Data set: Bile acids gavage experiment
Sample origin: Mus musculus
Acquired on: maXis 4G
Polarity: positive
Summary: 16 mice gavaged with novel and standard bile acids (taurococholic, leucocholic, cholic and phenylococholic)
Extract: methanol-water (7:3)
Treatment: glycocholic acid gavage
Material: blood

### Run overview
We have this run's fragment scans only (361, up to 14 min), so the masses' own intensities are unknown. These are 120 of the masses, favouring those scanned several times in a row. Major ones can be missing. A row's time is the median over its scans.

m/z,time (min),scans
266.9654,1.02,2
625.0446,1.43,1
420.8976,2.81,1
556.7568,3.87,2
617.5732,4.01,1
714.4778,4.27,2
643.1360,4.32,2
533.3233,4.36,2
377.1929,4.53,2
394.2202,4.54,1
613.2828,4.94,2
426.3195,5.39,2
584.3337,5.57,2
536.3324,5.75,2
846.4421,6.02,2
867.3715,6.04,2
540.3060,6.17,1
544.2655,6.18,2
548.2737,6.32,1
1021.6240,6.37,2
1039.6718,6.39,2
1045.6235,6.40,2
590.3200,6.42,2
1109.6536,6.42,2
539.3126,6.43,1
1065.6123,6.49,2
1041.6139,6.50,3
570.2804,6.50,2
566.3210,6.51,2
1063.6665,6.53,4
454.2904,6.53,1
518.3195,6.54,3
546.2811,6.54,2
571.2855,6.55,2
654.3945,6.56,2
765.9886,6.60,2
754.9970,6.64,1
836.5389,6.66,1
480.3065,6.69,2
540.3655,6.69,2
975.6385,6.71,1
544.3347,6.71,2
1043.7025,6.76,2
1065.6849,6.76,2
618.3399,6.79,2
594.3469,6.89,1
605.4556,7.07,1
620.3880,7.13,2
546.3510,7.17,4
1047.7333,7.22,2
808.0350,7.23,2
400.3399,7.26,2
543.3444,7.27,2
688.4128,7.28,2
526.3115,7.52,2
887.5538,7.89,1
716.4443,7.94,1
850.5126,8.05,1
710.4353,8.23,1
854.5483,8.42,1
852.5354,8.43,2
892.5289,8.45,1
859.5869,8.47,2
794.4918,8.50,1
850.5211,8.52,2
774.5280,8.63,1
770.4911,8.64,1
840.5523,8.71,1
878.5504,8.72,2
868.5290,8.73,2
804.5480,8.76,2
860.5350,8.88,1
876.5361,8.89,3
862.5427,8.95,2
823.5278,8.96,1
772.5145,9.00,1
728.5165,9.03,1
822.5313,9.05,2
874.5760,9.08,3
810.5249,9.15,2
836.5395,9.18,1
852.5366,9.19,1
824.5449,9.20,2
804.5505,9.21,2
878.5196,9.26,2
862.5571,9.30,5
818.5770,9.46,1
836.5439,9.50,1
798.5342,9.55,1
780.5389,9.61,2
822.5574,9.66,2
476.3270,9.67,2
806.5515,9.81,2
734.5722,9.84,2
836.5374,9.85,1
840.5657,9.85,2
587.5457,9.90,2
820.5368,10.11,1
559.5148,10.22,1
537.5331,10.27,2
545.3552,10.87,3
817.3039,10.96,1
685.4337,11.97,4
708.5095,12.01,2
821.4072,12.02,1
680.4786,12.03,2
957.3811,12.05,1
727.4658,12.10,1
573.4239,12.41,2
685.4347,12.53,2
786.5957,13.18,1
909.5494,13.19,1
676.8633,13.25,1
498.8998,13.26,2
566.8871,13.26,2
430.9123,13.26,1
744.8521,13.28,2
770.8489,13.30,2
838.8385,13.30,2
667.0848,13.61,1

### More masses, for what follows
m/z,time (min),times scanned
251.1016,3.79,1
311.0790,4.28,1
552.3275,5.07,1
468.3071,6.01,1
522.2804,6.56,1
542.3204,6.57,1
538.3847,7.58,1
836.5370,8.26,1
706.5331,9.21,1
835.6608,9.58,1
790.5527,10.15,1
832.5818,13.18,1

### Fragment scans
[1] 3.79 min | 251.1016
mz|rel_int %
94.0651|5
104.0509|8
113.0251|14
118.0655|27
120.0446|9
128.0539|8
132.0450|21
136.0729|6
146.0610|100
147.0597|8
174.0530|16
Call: [M+H]+ of C12H14N2O4, probably 2-acetamido-4-(2-aminophenyl)-4-oxobutanoic acid, CC(=O)NC(CC(=O)c1ccccc1N)C(=O)O. Confidence 0.83. Class: Organooxygen compounds.
Peak assignments:
  94.0651: C6H8N+
  104.0509: C7H6N+
  118.0655: C8H8N+
  120.0446: C7H6NO+
  132.0450: C8H6NO+
  146.0610: C9H8NO+
Chance of each structure for C12H14N2O4 [M+H]+:
  2-acetamido-4-(2-aminophenyl)-4-oxobutanoic acid, CC(=O)NC(CC(=O)c1ccccc1N)C(=O)O: 0.83
  not listed: 0.17

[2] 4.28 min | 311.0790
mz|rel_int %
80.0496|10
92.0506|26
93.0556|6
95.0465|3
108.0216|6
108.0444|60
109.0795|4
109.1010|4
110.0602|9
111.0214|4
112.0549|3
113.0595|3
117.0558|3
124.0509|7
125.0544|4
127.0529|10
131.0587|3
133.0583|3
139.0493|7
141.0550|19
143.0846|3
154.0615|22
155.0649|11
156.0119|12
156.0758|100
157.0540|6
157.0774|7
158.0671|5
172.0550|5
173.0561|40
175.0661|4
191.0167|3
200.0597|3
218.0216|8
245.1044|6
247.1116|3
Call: C12H14N4O4S, [M+H]+: Sulfadimethoxine or an isomer (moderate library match). COc1cc(NS(=O)(=O)c2ccc(N)cc2)nc(OC)n1 The spectrum does not separate it from Sulfadoxine (COc1ncnc(NS(=O)(=O)c2ccc(N)cc2)c1OC).
Peak assignments:
  80.0496: C5H6N+
  92.0506: C6H6N+
  108.0444: C6H6NO+
  124.0509: C5H6N3O+
  141.0550: C7H9O3+
  154.0615: C6H8N3O2+
  155.0649: C7H11N2S+
  156.0119: C6H6NO2S+
  156.0758: C6H10N3O2+
  172.0550: C6H10N3OS+
  173.0561: C6H9N2O4+
  245.1044: C12H13N4O2+ (H2O2S lost)

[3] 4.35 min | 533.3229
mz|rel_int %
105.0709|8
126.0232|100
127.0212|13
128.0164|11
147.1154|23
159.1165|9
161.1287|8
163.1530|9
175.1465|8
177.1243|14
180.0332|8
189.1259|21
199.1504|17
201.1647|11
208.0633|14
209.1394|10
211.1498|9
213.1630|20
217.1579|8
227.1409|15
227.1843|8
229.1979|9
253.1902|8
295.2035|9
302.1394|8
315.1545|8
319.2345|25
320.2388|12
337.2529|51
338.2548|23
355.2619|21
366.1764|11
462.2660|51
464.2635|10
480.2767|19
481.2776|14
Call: Likely taurohyocholic acid, CC(CCC(=O)NCCS(=O)(=O)O)C1CCC2C3C(O)C(O)C4CC(O)CCC4(C)C3CCC12C or a close isomer (C26H45NO7S, [M+NH4]+). Confidence 0.73.
Peak assignments:
  105.0709: C8H9+
  126.0232: C2H8NO3S+
  127.0212: C6H7OS+
  128.0164: C5H6NOS+
  159.1165: C12H15+
  161.1287: C7H17N2O2+
  177.1243: C7H17N2O3+
  180.0332: C5H10NO4S+
  199.1504: C12H23S+
  201.1647: C15H21+
  208.0633: C7H14NO4S+
  209.1394: C9H21O5+
  211.1498: C16H19+
  213.1630: C16H21+
  217.1579: C15H21O+
  227.1409: C11H19N2O3+
  227.1843: C14H27S+
  229.1979: C14H29S+
  253.1902: C14H25N2O2+
  315.1545: C14H23N2O6+
  462.2660: C26H40NO4S+
  480.2767: C26H42NO5S+ (2 H2O + NH3 lost)
  481.2776: C25H41N2O5S+
Chance of each structure for C26H45NO7S [M+NH4]+:
  taurohyocholic acid, CC(CCC(=O)NCCS(=O)(=O)O)C1CCC2C3C(O)C(O)C4CC(O)CCC4(C)C3CCC12C: 0.25
  CC(CCC(=O)NCCS(=O)(=O)O)C1CCC2C3(O)CCC4CC(O)CCC4(C)C3CC(O)C12C: 0.11
  CC(CCC(=O)NCCS(=O)(=O)O)C1CCC2C3C(O)CC4CC(O)CCC4(C)C3(O)CCC12C: 0.04
  Taurocholic acid, CC(CCC(=O)NCCS(=O)(=O)O)C1CCC2C3C(O)CC4CC(O)CCC4(C)C3CC(O)C12C: 0.04
  not listed: 0.56

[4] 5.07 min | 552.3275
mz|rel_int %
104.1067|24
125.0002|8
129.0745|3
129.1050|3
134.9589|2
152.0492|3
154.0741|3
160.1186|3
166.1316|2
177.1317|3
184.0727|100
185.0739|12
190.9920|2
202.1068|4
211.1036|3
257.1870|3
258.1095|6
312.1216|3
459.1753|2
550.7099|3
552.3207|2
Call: Tentatively the lipid LPC 18:2;O2 (C26H50NO9P, [M+H]+). Confidence 0.72.
Peak assignments:
  104.1067: C5H14NO+
  125.0002: C2H6O4P+
  202.1068: C9H16NO4+
  258.1095: C8H21NO6P+

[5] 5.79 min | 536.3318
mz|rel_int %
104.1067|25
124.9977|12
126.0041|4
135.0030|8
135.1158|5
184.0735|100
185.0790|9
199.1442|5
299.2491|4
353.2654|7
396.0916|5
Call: Probably PC 18:1, C26H50NO8P, as [M+H]+. Confidence 0.86.
Peak assignments:
  104.1067: C5H14NO+
  135.1158: C10H15+

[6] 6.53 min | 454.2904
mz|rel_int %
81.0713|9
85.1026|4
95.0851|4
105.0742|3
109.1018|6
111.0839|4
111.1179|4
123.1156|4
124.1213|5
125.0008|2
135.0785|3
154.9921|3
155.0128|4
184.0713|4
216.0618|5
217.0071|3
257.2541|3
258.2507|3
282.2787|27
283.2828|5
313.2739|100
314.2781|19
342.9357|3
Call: LPE 16:0, C21H44NO7P, [M+H]+; lysophosphatidylethanolamine by its class-specific fragments.
Peak assignments:
  109.1018: C8H13+
  111.1179: C8H15+
  282.2787: C18H36NO+
  313.2739: C19H37O3+

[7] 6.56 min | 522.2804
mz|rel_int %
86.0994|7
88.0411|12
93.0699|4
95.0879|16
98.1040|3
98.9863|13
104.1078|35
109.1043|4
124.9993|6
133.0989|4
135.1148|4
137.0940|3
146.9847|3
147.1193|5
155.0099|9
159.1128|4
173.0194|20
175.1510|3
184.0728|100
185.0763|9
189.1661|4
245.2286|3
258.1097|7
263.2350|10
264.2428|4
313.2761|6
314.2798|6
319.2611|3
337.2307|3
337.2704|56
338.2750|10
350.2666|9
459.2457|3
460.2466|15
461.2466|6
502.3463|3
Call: Tentatively the lipid LPS 18:2 (C24H44NO9P, [M+H]+). Confidence 0.62.
Peak assignments:
  93.0699: C7H9+
  104.1078: C5H14NO+
  124.9993: C2H6O4P+
  155.0099: C3H8O5P+
  258.1097: C8H21NO6P+
  313.2761: C19H37O3+
  460.2466: C22H39NO7P+ (C2H6O2 lost)

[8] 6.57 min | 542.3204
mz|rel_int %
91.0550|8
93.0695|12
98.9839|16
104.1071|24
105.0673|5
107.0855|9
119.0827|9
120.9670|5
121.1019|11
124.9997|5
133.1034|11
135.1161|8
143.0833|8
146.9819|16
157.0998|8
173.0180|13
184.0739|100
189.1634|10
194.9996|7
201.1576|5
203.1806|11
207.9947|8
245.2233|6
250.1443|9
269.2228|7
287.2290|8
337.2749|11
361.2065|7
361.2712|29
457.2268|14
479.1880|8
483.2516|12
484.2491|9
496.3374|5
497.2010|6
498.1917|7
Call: Tentatively the lipid LPC 20:5 (C28H48NO7P, [M+H]+). Confidence 0.63.
Peak assignments:
  91.0550: C7H7+
  93.0695: C7H9+
  98.9839: H4O4P+
  104.1071: C5H14NO+
  107.0855: C8H11+
  121.1019: C9H13+
  124.9997: C2H6O4P+
  135.1161: C10H15+
  189.1634: C14H21+
  203.1806: C15H23+
  250.1443: C14H20NO3+
  337.2749: C21H37O3+
  483.2516: C25H40O7P+ (C3H9N lost)
  484.2491: C24H39NO7P+ (C4H10 lost)

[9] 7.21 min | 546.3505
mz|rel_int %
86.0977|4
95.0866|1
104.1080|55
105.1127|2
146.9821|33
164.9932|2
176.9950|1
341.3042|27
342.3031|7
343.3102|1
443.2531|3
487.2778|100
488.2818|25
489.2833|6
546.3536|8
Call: LPC 18:0, C26H54NO7P, [M+Na]+ (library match).
Peak assignments:
  86.0977: C5H12N+
  104.1080: C5H14NO+
  146.9821: C2H5NaO4P+
  341.3042: C21H41O3+
  342.3031: C20H40NO3+
  487.2778: C23H45NaO7P+ (C3H9N lost)
  546.3536: precursor

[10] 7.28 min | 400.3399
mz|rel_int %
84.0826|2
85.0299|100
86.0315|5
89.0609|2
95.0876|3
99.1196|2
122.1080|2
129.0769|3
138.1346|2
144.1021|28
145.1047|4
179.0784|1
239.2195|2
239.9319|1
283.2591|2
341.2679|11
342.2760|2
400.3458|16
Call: CAR 16:0, C23H45NO4, [M+H]+; acylcarnitine by its class-specific fragments.
Peak assignments:
  144.1021: C7H14NO2+
  341.2679: C20H37O4+ (C3H9N lost)
  400.3458: precursor

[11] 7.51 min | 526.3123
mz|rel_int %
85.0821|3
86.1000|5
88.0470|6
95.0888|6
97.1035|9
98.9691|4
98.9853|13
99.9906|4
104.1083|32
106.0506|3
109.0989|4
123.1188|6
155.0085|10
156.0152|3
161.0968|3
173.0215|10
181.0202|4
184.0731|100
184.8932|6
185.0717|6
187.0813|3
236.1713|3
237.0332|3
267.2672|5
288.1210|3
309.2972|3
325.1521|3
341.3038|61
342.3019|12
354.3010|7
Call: Tentatively the lipid LPS 18:0 (C24H48NO9P, [M+H]+). Confidence 0.55.
Peak assignments:
  98.9853: H4O4P+
  104.1083: C5H14NO+
  173.0215: C3H10O6P+
  267.2672: C18H35O+
  341.3038: C21H41O3+
  342.3019: C20H40NO3+
  354.3010: C21H40NO3+

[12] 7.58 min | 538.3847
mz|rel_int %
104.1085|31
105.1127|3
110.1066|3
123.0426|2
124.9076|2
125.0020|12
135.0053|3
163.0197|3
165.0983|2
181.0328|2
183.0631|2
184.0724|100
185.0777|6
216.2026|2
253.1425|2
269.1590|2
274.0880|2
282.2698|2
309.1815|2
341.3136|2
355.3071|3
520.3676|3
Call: Fragments are those of a lysophosphatidylcholine. Mass fits LPC 19:0, C27H56NO7P, as [M+H]+.

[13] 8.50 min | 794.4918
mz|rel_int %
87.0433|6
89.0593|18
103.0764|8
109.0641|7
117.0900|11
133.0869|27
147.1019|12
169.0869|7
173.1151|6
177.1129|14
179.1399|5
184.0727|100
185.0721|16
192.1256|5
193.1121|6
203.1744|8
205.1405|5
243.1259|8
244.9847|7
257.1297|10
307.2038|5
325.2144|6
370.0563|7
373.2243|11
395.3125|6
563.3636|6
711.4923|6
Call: Tentatively the lipid PS 37:6 (C43H72NO10P, [M+H]+). Confidence 0.58.
Peak assignments:
  87.0433: C4H7O2+
  103.0764: C5H11O2+
  109.0641: C7H9O+
  117.0900: C6H13O2+
  147.1019: C7H15O3+
  169.0869: C9H13O3+
  244.9847: C8H6O7P+
  257.1297: C13H22O3P+
  373.2243: C19H33O7+

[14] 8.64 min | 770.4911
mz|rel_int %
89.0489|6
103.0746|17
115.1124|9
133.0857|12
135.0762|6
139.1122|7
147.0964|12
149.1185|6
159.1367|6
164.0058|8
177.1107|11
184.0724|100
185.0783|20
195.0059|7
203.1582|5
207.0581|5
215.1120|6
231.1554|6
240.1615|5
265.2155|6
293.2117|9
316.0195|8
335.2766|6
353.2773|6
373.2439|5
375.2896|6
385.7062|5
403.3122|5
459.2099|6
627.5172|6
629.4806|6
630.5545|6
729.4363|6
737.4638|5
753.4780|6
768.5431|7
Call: Probably PS 35:4, C41H72NO10P, as [M+H]+. Confidence 0.74.
Peak assignments:
  103.0746: C5H11O2+
  115.1124: C7H15O+
  139.1122: C9H15O+
  149.1185: C7H17O3+
  195.0059: C5H8O6P+
  240.1615: C13H22NO3+
  265.2155: C17H29O2+
  293.2117: C18H29O3+
  375.2896: C24H39O3+
  629.4806: C39H65O6+

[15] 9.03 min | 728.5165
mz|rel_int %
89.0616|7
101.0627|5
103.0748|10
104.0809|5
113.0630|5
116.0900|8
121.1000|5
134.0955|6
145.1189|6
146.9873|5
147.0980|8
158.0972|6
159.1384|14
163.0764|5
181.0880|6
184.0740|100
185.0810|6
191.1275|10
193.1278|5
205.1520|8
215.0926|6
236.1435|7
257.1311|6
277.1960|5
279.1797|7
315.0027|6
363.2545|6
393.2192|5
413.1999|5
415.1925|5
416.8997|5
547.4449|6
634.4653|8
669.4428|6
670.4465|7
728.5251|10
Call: Probably PC 32:3, C40H74NO8P, as [M+H]+. Confidence 0.74.
Peak assignments:
  103.0748: C5H11O2+
  134.0955: C9H12N+
  158.0972: C11H12N+
  159.1384: C9H19O2+
  163.0764: C10H11O2+
  185.0810: C9H13O4+
  191.1275: C9H19O4+
  215.0926: C10H15O5+
  236.1435: C17H18N+
  277.1960: C21H25+
  363.2545: C22H35O4+
  670.4465: C36H65NO8P+ (C4H10 lost)
  728.5251: precursor

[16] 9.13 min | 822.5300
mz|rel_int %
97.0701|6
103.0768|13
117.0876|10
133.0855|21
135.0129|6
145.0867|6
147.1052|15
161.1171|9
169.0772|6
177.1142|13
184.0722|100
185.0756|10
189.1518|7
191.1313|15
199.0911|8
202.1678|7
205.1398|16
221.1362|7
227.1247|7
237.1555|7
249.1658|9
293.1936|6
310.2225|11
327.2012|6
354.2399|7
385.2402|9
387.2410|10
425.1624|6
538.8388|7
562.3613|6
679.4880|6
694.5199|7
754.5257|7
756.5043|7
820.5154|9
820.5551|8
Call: Tentatively the lipid PS 39:6 (C45H76NO10P, [M+H]+). A better scan would help confirm this. Confidence 0.59.
Peak assignments:
  145.0867: C7H13O3+
  147.1052: C10H13N+•
  161.1171: C8H17O3+
  191.1313: C12H17NO+•
  249.1658: C19H21+
  310.2225: C14H32NO6+
  354.2399: C16H37NO5P+
  694.5199: C40H73NO6P+

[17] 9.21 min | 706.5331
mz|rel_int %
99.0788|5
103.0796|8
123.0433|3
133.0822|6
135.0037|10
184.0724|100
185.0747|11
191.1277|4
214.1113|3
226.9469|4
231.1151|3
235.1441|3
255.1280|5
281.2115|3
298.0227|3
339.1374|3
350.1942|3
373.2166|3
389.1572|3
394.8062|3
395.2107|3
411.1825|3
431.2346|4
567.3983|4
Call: Level 3: PC 30:0 | C38H76NO8P | [M+H]+.

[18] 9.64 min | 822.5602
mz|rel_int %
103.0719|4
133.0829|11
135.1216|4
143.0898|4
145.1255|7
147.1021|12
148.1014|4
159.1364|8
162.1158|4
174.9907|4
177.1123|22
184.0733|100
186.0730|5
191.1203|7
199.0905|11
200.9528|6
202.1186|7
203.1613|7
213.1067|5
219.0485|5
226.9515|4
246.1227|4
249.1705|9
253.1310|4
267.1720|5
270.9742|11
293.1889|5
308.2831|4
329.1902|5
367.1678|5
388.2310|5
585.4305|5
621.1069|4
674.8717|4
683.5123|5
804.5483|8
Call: Probably PC 38:6;O, C46H80NO9P, as [M+H]+. Confidence 0.74.
Peak assignments:
  147.1021: C7H15O3+
  249.1705: C12H25O5+
  267.1720: C12H28O4P+
  585.4305: C33H62O6P+

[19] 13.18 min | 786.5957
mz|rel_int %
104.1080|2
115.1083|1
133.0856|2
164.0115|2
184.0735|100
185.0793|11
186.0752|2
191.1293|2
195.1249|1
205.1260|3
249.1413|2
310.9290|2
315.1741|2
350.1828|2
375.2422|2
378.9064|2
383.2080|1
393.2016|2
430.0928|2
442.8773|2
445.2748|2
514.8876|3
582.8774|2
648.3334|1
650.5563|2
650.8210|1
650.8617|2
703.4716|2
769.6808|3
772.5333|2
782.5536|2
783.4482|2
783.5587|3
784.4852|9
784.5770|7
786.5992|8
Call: Fragments are those of a phosphatidylcholine. Mass fits PC 36:2, C44H84NO8P, as [M+H]+.

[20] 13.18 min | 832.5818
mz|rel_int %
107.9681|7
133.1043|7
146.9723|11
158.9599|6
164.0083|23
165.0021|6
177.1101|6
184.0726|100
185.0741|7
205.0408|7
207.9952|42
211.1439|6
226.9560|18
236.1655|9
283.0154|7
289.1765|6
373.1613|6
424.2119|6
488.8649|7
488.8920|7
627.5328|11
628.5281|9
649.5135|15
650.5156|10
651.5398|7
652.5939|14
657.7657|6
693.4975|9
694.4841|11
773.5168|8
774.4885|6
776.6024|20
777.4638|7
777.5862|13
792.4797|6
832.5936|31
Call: Probably PC 40:7, C48H82NO8P, as [M+H]+. Confidence 0.74.
Peak assignments:
  146.9723: C3H2NO4P+•
  236.1655: C14H22NO2+
  283.0154: C15H8O4P+
  373.1613: C28H21O+
  627.5328: C41H71O4+
  694.4841: C39H69NO7P+
  773.5168: C45H74O8P+ (C3H9N lost)
  777.5862: C46H82O7P+ (C2HNO lost)
  832.5936: precursor

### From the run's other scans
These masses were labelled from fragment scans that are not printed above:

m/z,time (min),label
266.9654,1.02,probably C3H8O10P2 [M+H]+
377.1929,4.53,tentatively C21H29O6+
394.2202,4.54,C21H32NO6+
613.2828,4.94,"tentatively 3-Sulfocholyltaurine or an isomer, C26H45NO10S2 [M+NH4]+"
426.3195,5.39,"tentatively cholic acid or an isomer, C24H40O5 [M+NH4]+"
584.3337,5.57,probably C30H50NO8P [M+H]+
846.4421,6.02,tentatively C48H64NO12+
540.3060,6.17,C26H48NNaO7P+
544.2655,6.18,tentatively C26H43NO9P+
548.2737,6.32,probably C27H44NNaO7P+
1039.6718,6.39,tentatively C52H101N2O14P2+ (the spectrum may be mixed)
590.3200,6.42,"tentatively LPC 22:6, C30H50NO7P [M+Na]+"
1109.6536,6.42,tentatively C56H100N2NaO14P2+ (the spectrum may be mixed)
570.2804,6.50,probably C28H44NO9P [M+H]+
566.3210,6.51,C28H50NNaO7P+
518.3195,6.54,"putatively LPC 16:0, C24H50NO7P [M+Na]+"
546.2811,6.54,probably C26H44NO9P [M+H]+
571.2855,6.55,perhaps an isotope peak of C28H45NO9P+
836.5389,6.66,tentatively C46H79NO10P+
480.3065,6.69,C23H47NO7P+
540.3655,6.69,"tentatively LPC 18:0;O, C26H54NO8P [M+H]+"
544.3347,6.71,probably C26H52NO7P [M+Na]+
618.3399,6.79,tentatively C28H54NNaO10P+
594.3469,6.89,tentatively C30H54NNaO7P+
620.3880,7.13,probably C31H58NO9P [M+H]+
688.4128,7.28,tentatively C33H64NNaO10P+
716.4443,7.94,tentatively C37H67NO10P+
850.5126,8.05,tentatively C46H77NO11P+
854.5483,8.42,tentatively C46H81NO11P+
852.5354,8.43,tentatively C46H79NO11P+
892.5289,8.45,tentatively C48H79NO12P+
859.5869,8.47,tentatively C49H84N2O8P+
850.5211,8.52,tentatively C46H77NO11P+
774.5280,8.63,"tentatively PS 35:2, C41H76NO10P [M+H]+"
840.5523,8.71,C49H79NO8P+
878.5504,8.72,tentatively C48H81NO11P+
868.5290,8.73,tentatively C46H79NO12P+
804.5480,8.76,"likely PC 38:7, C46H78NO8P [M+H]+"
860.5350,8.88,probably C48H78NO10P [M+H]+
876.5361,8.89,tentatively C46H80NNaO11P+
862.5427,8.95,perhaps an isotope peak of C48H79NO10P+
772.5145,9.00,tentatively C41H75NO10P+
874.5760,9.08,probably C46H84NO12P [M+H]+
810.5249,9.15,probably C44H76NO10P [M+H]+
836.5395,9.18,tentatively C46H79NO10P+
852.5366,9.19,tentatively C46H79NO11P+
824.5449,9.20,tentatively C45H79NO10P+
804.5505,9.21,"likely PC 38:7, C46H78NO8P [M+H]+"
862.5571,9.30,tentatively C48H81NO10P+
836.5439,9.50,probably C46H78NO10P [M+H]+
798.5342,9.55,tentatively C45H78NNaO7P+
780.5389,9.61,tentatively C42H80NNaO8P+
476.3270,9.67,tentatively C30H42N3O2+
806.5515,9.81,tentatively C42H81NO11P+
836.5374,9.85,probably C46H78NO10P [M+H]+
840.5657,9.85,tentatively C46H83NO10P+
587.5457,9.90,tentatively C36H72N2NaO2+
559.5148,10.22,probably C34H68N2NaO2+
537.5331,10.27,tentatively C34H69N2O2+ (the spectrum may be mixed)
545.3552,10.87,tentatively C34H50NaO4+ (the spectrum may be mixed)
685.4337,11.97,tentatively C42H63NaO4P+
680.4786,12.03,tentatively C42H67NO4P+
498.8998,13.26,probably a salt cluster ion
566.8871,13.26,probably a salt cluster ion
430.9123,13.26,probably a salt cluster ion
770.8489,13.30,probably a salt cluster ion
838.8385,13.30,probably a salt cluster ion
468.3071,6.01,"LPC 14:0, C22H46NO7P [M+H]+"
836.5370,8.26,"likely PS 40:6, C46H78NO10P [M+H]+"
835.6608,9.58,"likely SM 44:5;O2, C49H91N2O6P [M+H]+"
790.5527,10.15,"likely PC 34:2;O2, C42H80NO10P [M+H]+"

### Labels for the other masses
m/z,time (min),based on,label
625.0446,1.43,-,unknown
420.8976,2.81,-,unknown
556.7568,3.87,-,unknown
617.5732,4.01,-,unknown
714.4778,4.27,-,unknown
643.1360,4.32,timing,"probably [2M+Na]+ of the molecule that gives 311.0790 (tentatively Sulfadimethoxine or an isomer), often an added standard"
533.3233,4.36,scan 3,"likely taurohyocholic acid or an isomer, C26H45NO7S [M+NH4]+"
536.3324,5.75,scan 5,"likely PC 18:1, C26H50NO8P [M+H]+"
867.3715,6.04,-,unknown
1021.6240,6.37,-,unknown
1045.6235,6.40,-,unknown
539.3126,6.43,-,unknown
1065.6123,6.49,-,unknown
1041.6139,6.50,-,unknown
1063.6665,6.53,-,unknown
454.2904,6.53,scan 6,"LPE 16:0, C21H44NO7P [M+H]+"
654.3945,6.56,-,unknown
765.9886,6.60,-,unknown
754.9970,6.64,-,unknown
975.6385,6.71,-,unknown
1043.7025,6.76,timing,probably [2M+H]+ of the molecule that gives 544.3347 (C26H52NO7P)
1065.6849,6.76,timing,probably [2M+Na]+ of the molecule that gives 544.3347 (C26H52NO7P)
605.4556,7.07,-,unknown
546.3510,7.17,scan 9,"putatively LPC 18:0, C26H54NO7P [M+Na]+"
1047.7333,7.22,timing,probably [2M+H]+ of the molecule that gives 546.3510 (putatively LPC 18:0)
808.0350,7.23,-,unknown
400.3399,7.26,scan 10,"CAR 16:0, C23H45NO4 [M+H]+"
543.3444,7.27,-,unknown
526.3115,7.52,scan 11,"tentatively LPS 18:0, C24H48NO9P [M+H]+"
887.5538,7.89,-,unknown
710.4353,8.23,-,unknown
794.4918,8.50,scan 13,"tentatively PS 37:6, C43H72NO10P [M+H]+"
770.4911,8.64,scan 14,"likely PS 35:4, C41H72NO10P [M+H]+"
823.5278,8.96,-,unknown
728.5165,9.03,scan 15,"likely PC 32:3, C40H74NO8P [M+H]+"
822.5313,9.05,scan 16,"tentatively PS 39:6, C45H76NO10P [M+H]+"
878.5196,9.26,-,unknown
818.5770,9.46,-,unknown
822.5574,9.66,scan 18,"likely PC 38:6;O, C46H80NO9P [M+H]+"
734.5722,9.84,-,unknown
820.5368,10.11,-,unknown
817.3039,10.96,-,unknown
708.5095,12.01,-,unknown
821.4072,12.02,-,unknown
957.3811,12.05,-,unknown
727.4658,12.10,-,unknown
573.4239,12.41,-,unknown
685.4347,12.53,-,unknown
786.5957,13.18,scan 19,"PC 36:2, C44H84NO8P [M+H]+"
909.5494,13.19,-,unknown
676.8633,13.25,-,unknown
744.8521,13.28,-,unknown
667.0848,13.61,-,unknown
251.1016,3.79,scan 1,"likely 2-acetamido-4-(2-aminophenyl)-4-oxobutanoic acid, C12H14N2O4 [M+H]+"
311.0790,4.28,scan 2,"tentatively Sulfadimethoxine or an isomer, C12H14N4O4S [M+H]+, often an added standard"
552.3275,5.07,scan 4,"tentatively LPC 18:2;O2, C26H50NO9P [M+H]+"
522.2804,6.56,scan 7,"tentatively LPS 18:2, C24H44NO9P [M+H]+"
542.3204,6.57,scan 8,"tentatively LPC 20:5, C28H48NO7P [M+H]+"
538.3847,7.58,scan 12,"LPC 19:0, C27H56NO7P [M+H]+"
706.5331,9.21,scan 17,"PC 30:0, C38H76NO8P [M+H]+"
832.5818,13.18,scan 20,"likely PC 40:7, C48H82NO8P [M+H]+"

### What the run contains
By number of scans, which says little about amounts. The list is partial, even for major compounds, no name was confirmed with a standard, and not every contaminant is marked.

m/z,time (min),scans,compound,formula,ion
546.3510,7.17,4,putatively LPC 18:0,C26H54NO7P,[M+Na]+
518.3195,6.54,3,putatively LPC 16:0,C24H50NO7P,[M+Na]+
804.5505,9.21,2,likely PC 38:7,C46H78NO8P,[M+H]+
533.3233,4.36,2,likely taurohyocholic acid or an isomer,C26H45NO7S,[M+NH4]+
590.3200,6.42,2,tentatively LPC 22:6,C30H50NO7P,[M+Na]+
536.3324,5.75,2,likely PC 18:1,C26H50NO8P,[M+H]+
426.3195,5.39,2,tentatively cholic acid or an isomer,C24H40O5,[M+NH4]+
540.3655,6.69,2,tentatively LPC 18:0;O,C26H54NO8P,[M+H]+
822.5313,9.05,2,tentatively PS 39:6,C45H76NO10P,[M+H]+
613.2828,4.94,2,tentatively 3-Sulfocholyltaurine or an isomer,C26H45NO10S2,[M+NH4]+
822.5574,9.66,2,likely PC 38:6;O,C46H80NO9P,[M+H]+
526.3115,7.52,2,tentatively LPS 18:0,C24H48NO9P,[M+H]+
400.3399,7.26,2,CAR 16:0,C23H45NO4,[M+H]+
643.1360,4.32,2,"tentatively Sulfadimethoxine or an isomer, often an added standard",C12H14N4O4S,probably [2M+Na]+
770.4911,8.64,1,likely PS 35:4,C41H72NO10P,[M+H]+
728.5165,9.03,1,likely PC 32:3,C40H74NO8P,[M+H]+
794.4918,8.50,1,tentatively PS 37:6,C43H72NO10P,[M+H]+
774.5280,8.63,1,tentatively PS 35:2,C41H76NO10P,[M+H]+
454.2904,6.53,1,LPE 16:0,C21H44NO7P,[M+H]+
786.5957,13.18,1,PC 36:2,C44H84NO8P,[M+H]+
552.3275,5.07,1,tentatively LPC 18:2;O2,C26H50NO9P,[M+H]+
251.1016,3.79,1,likely 2-acetamido-4-(2-aminophenyl)-4-oxobutanoic acid,C12H14N2O4,[M+H]+
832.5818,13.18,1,likely PC 40:7,C48H82NO8P,[M+H]+
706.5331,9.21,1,PC 30:0,C38H76NO8P,[M+H]+
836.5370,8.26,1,likely PS 40:6,C46H78NO10P,[M+H]+
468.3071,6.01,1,LPC 14:0,C22H46NO7P,[M+H]+
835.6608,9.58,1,likely SM 44:5;O2,C49H91N2O6P,[M+H]+
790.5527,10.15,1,likely PC 34:2;O2,C42H80NO10P,[M+H]+
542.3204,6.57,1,tentatively LPC 20:5,C28H48NO7P,[M+H]+
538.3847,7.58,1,LPC 19:0,C27H56NO7P,[M+H]+
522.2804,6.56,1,tentatively LPS 18:2,C24H44NO9P,[M+H]+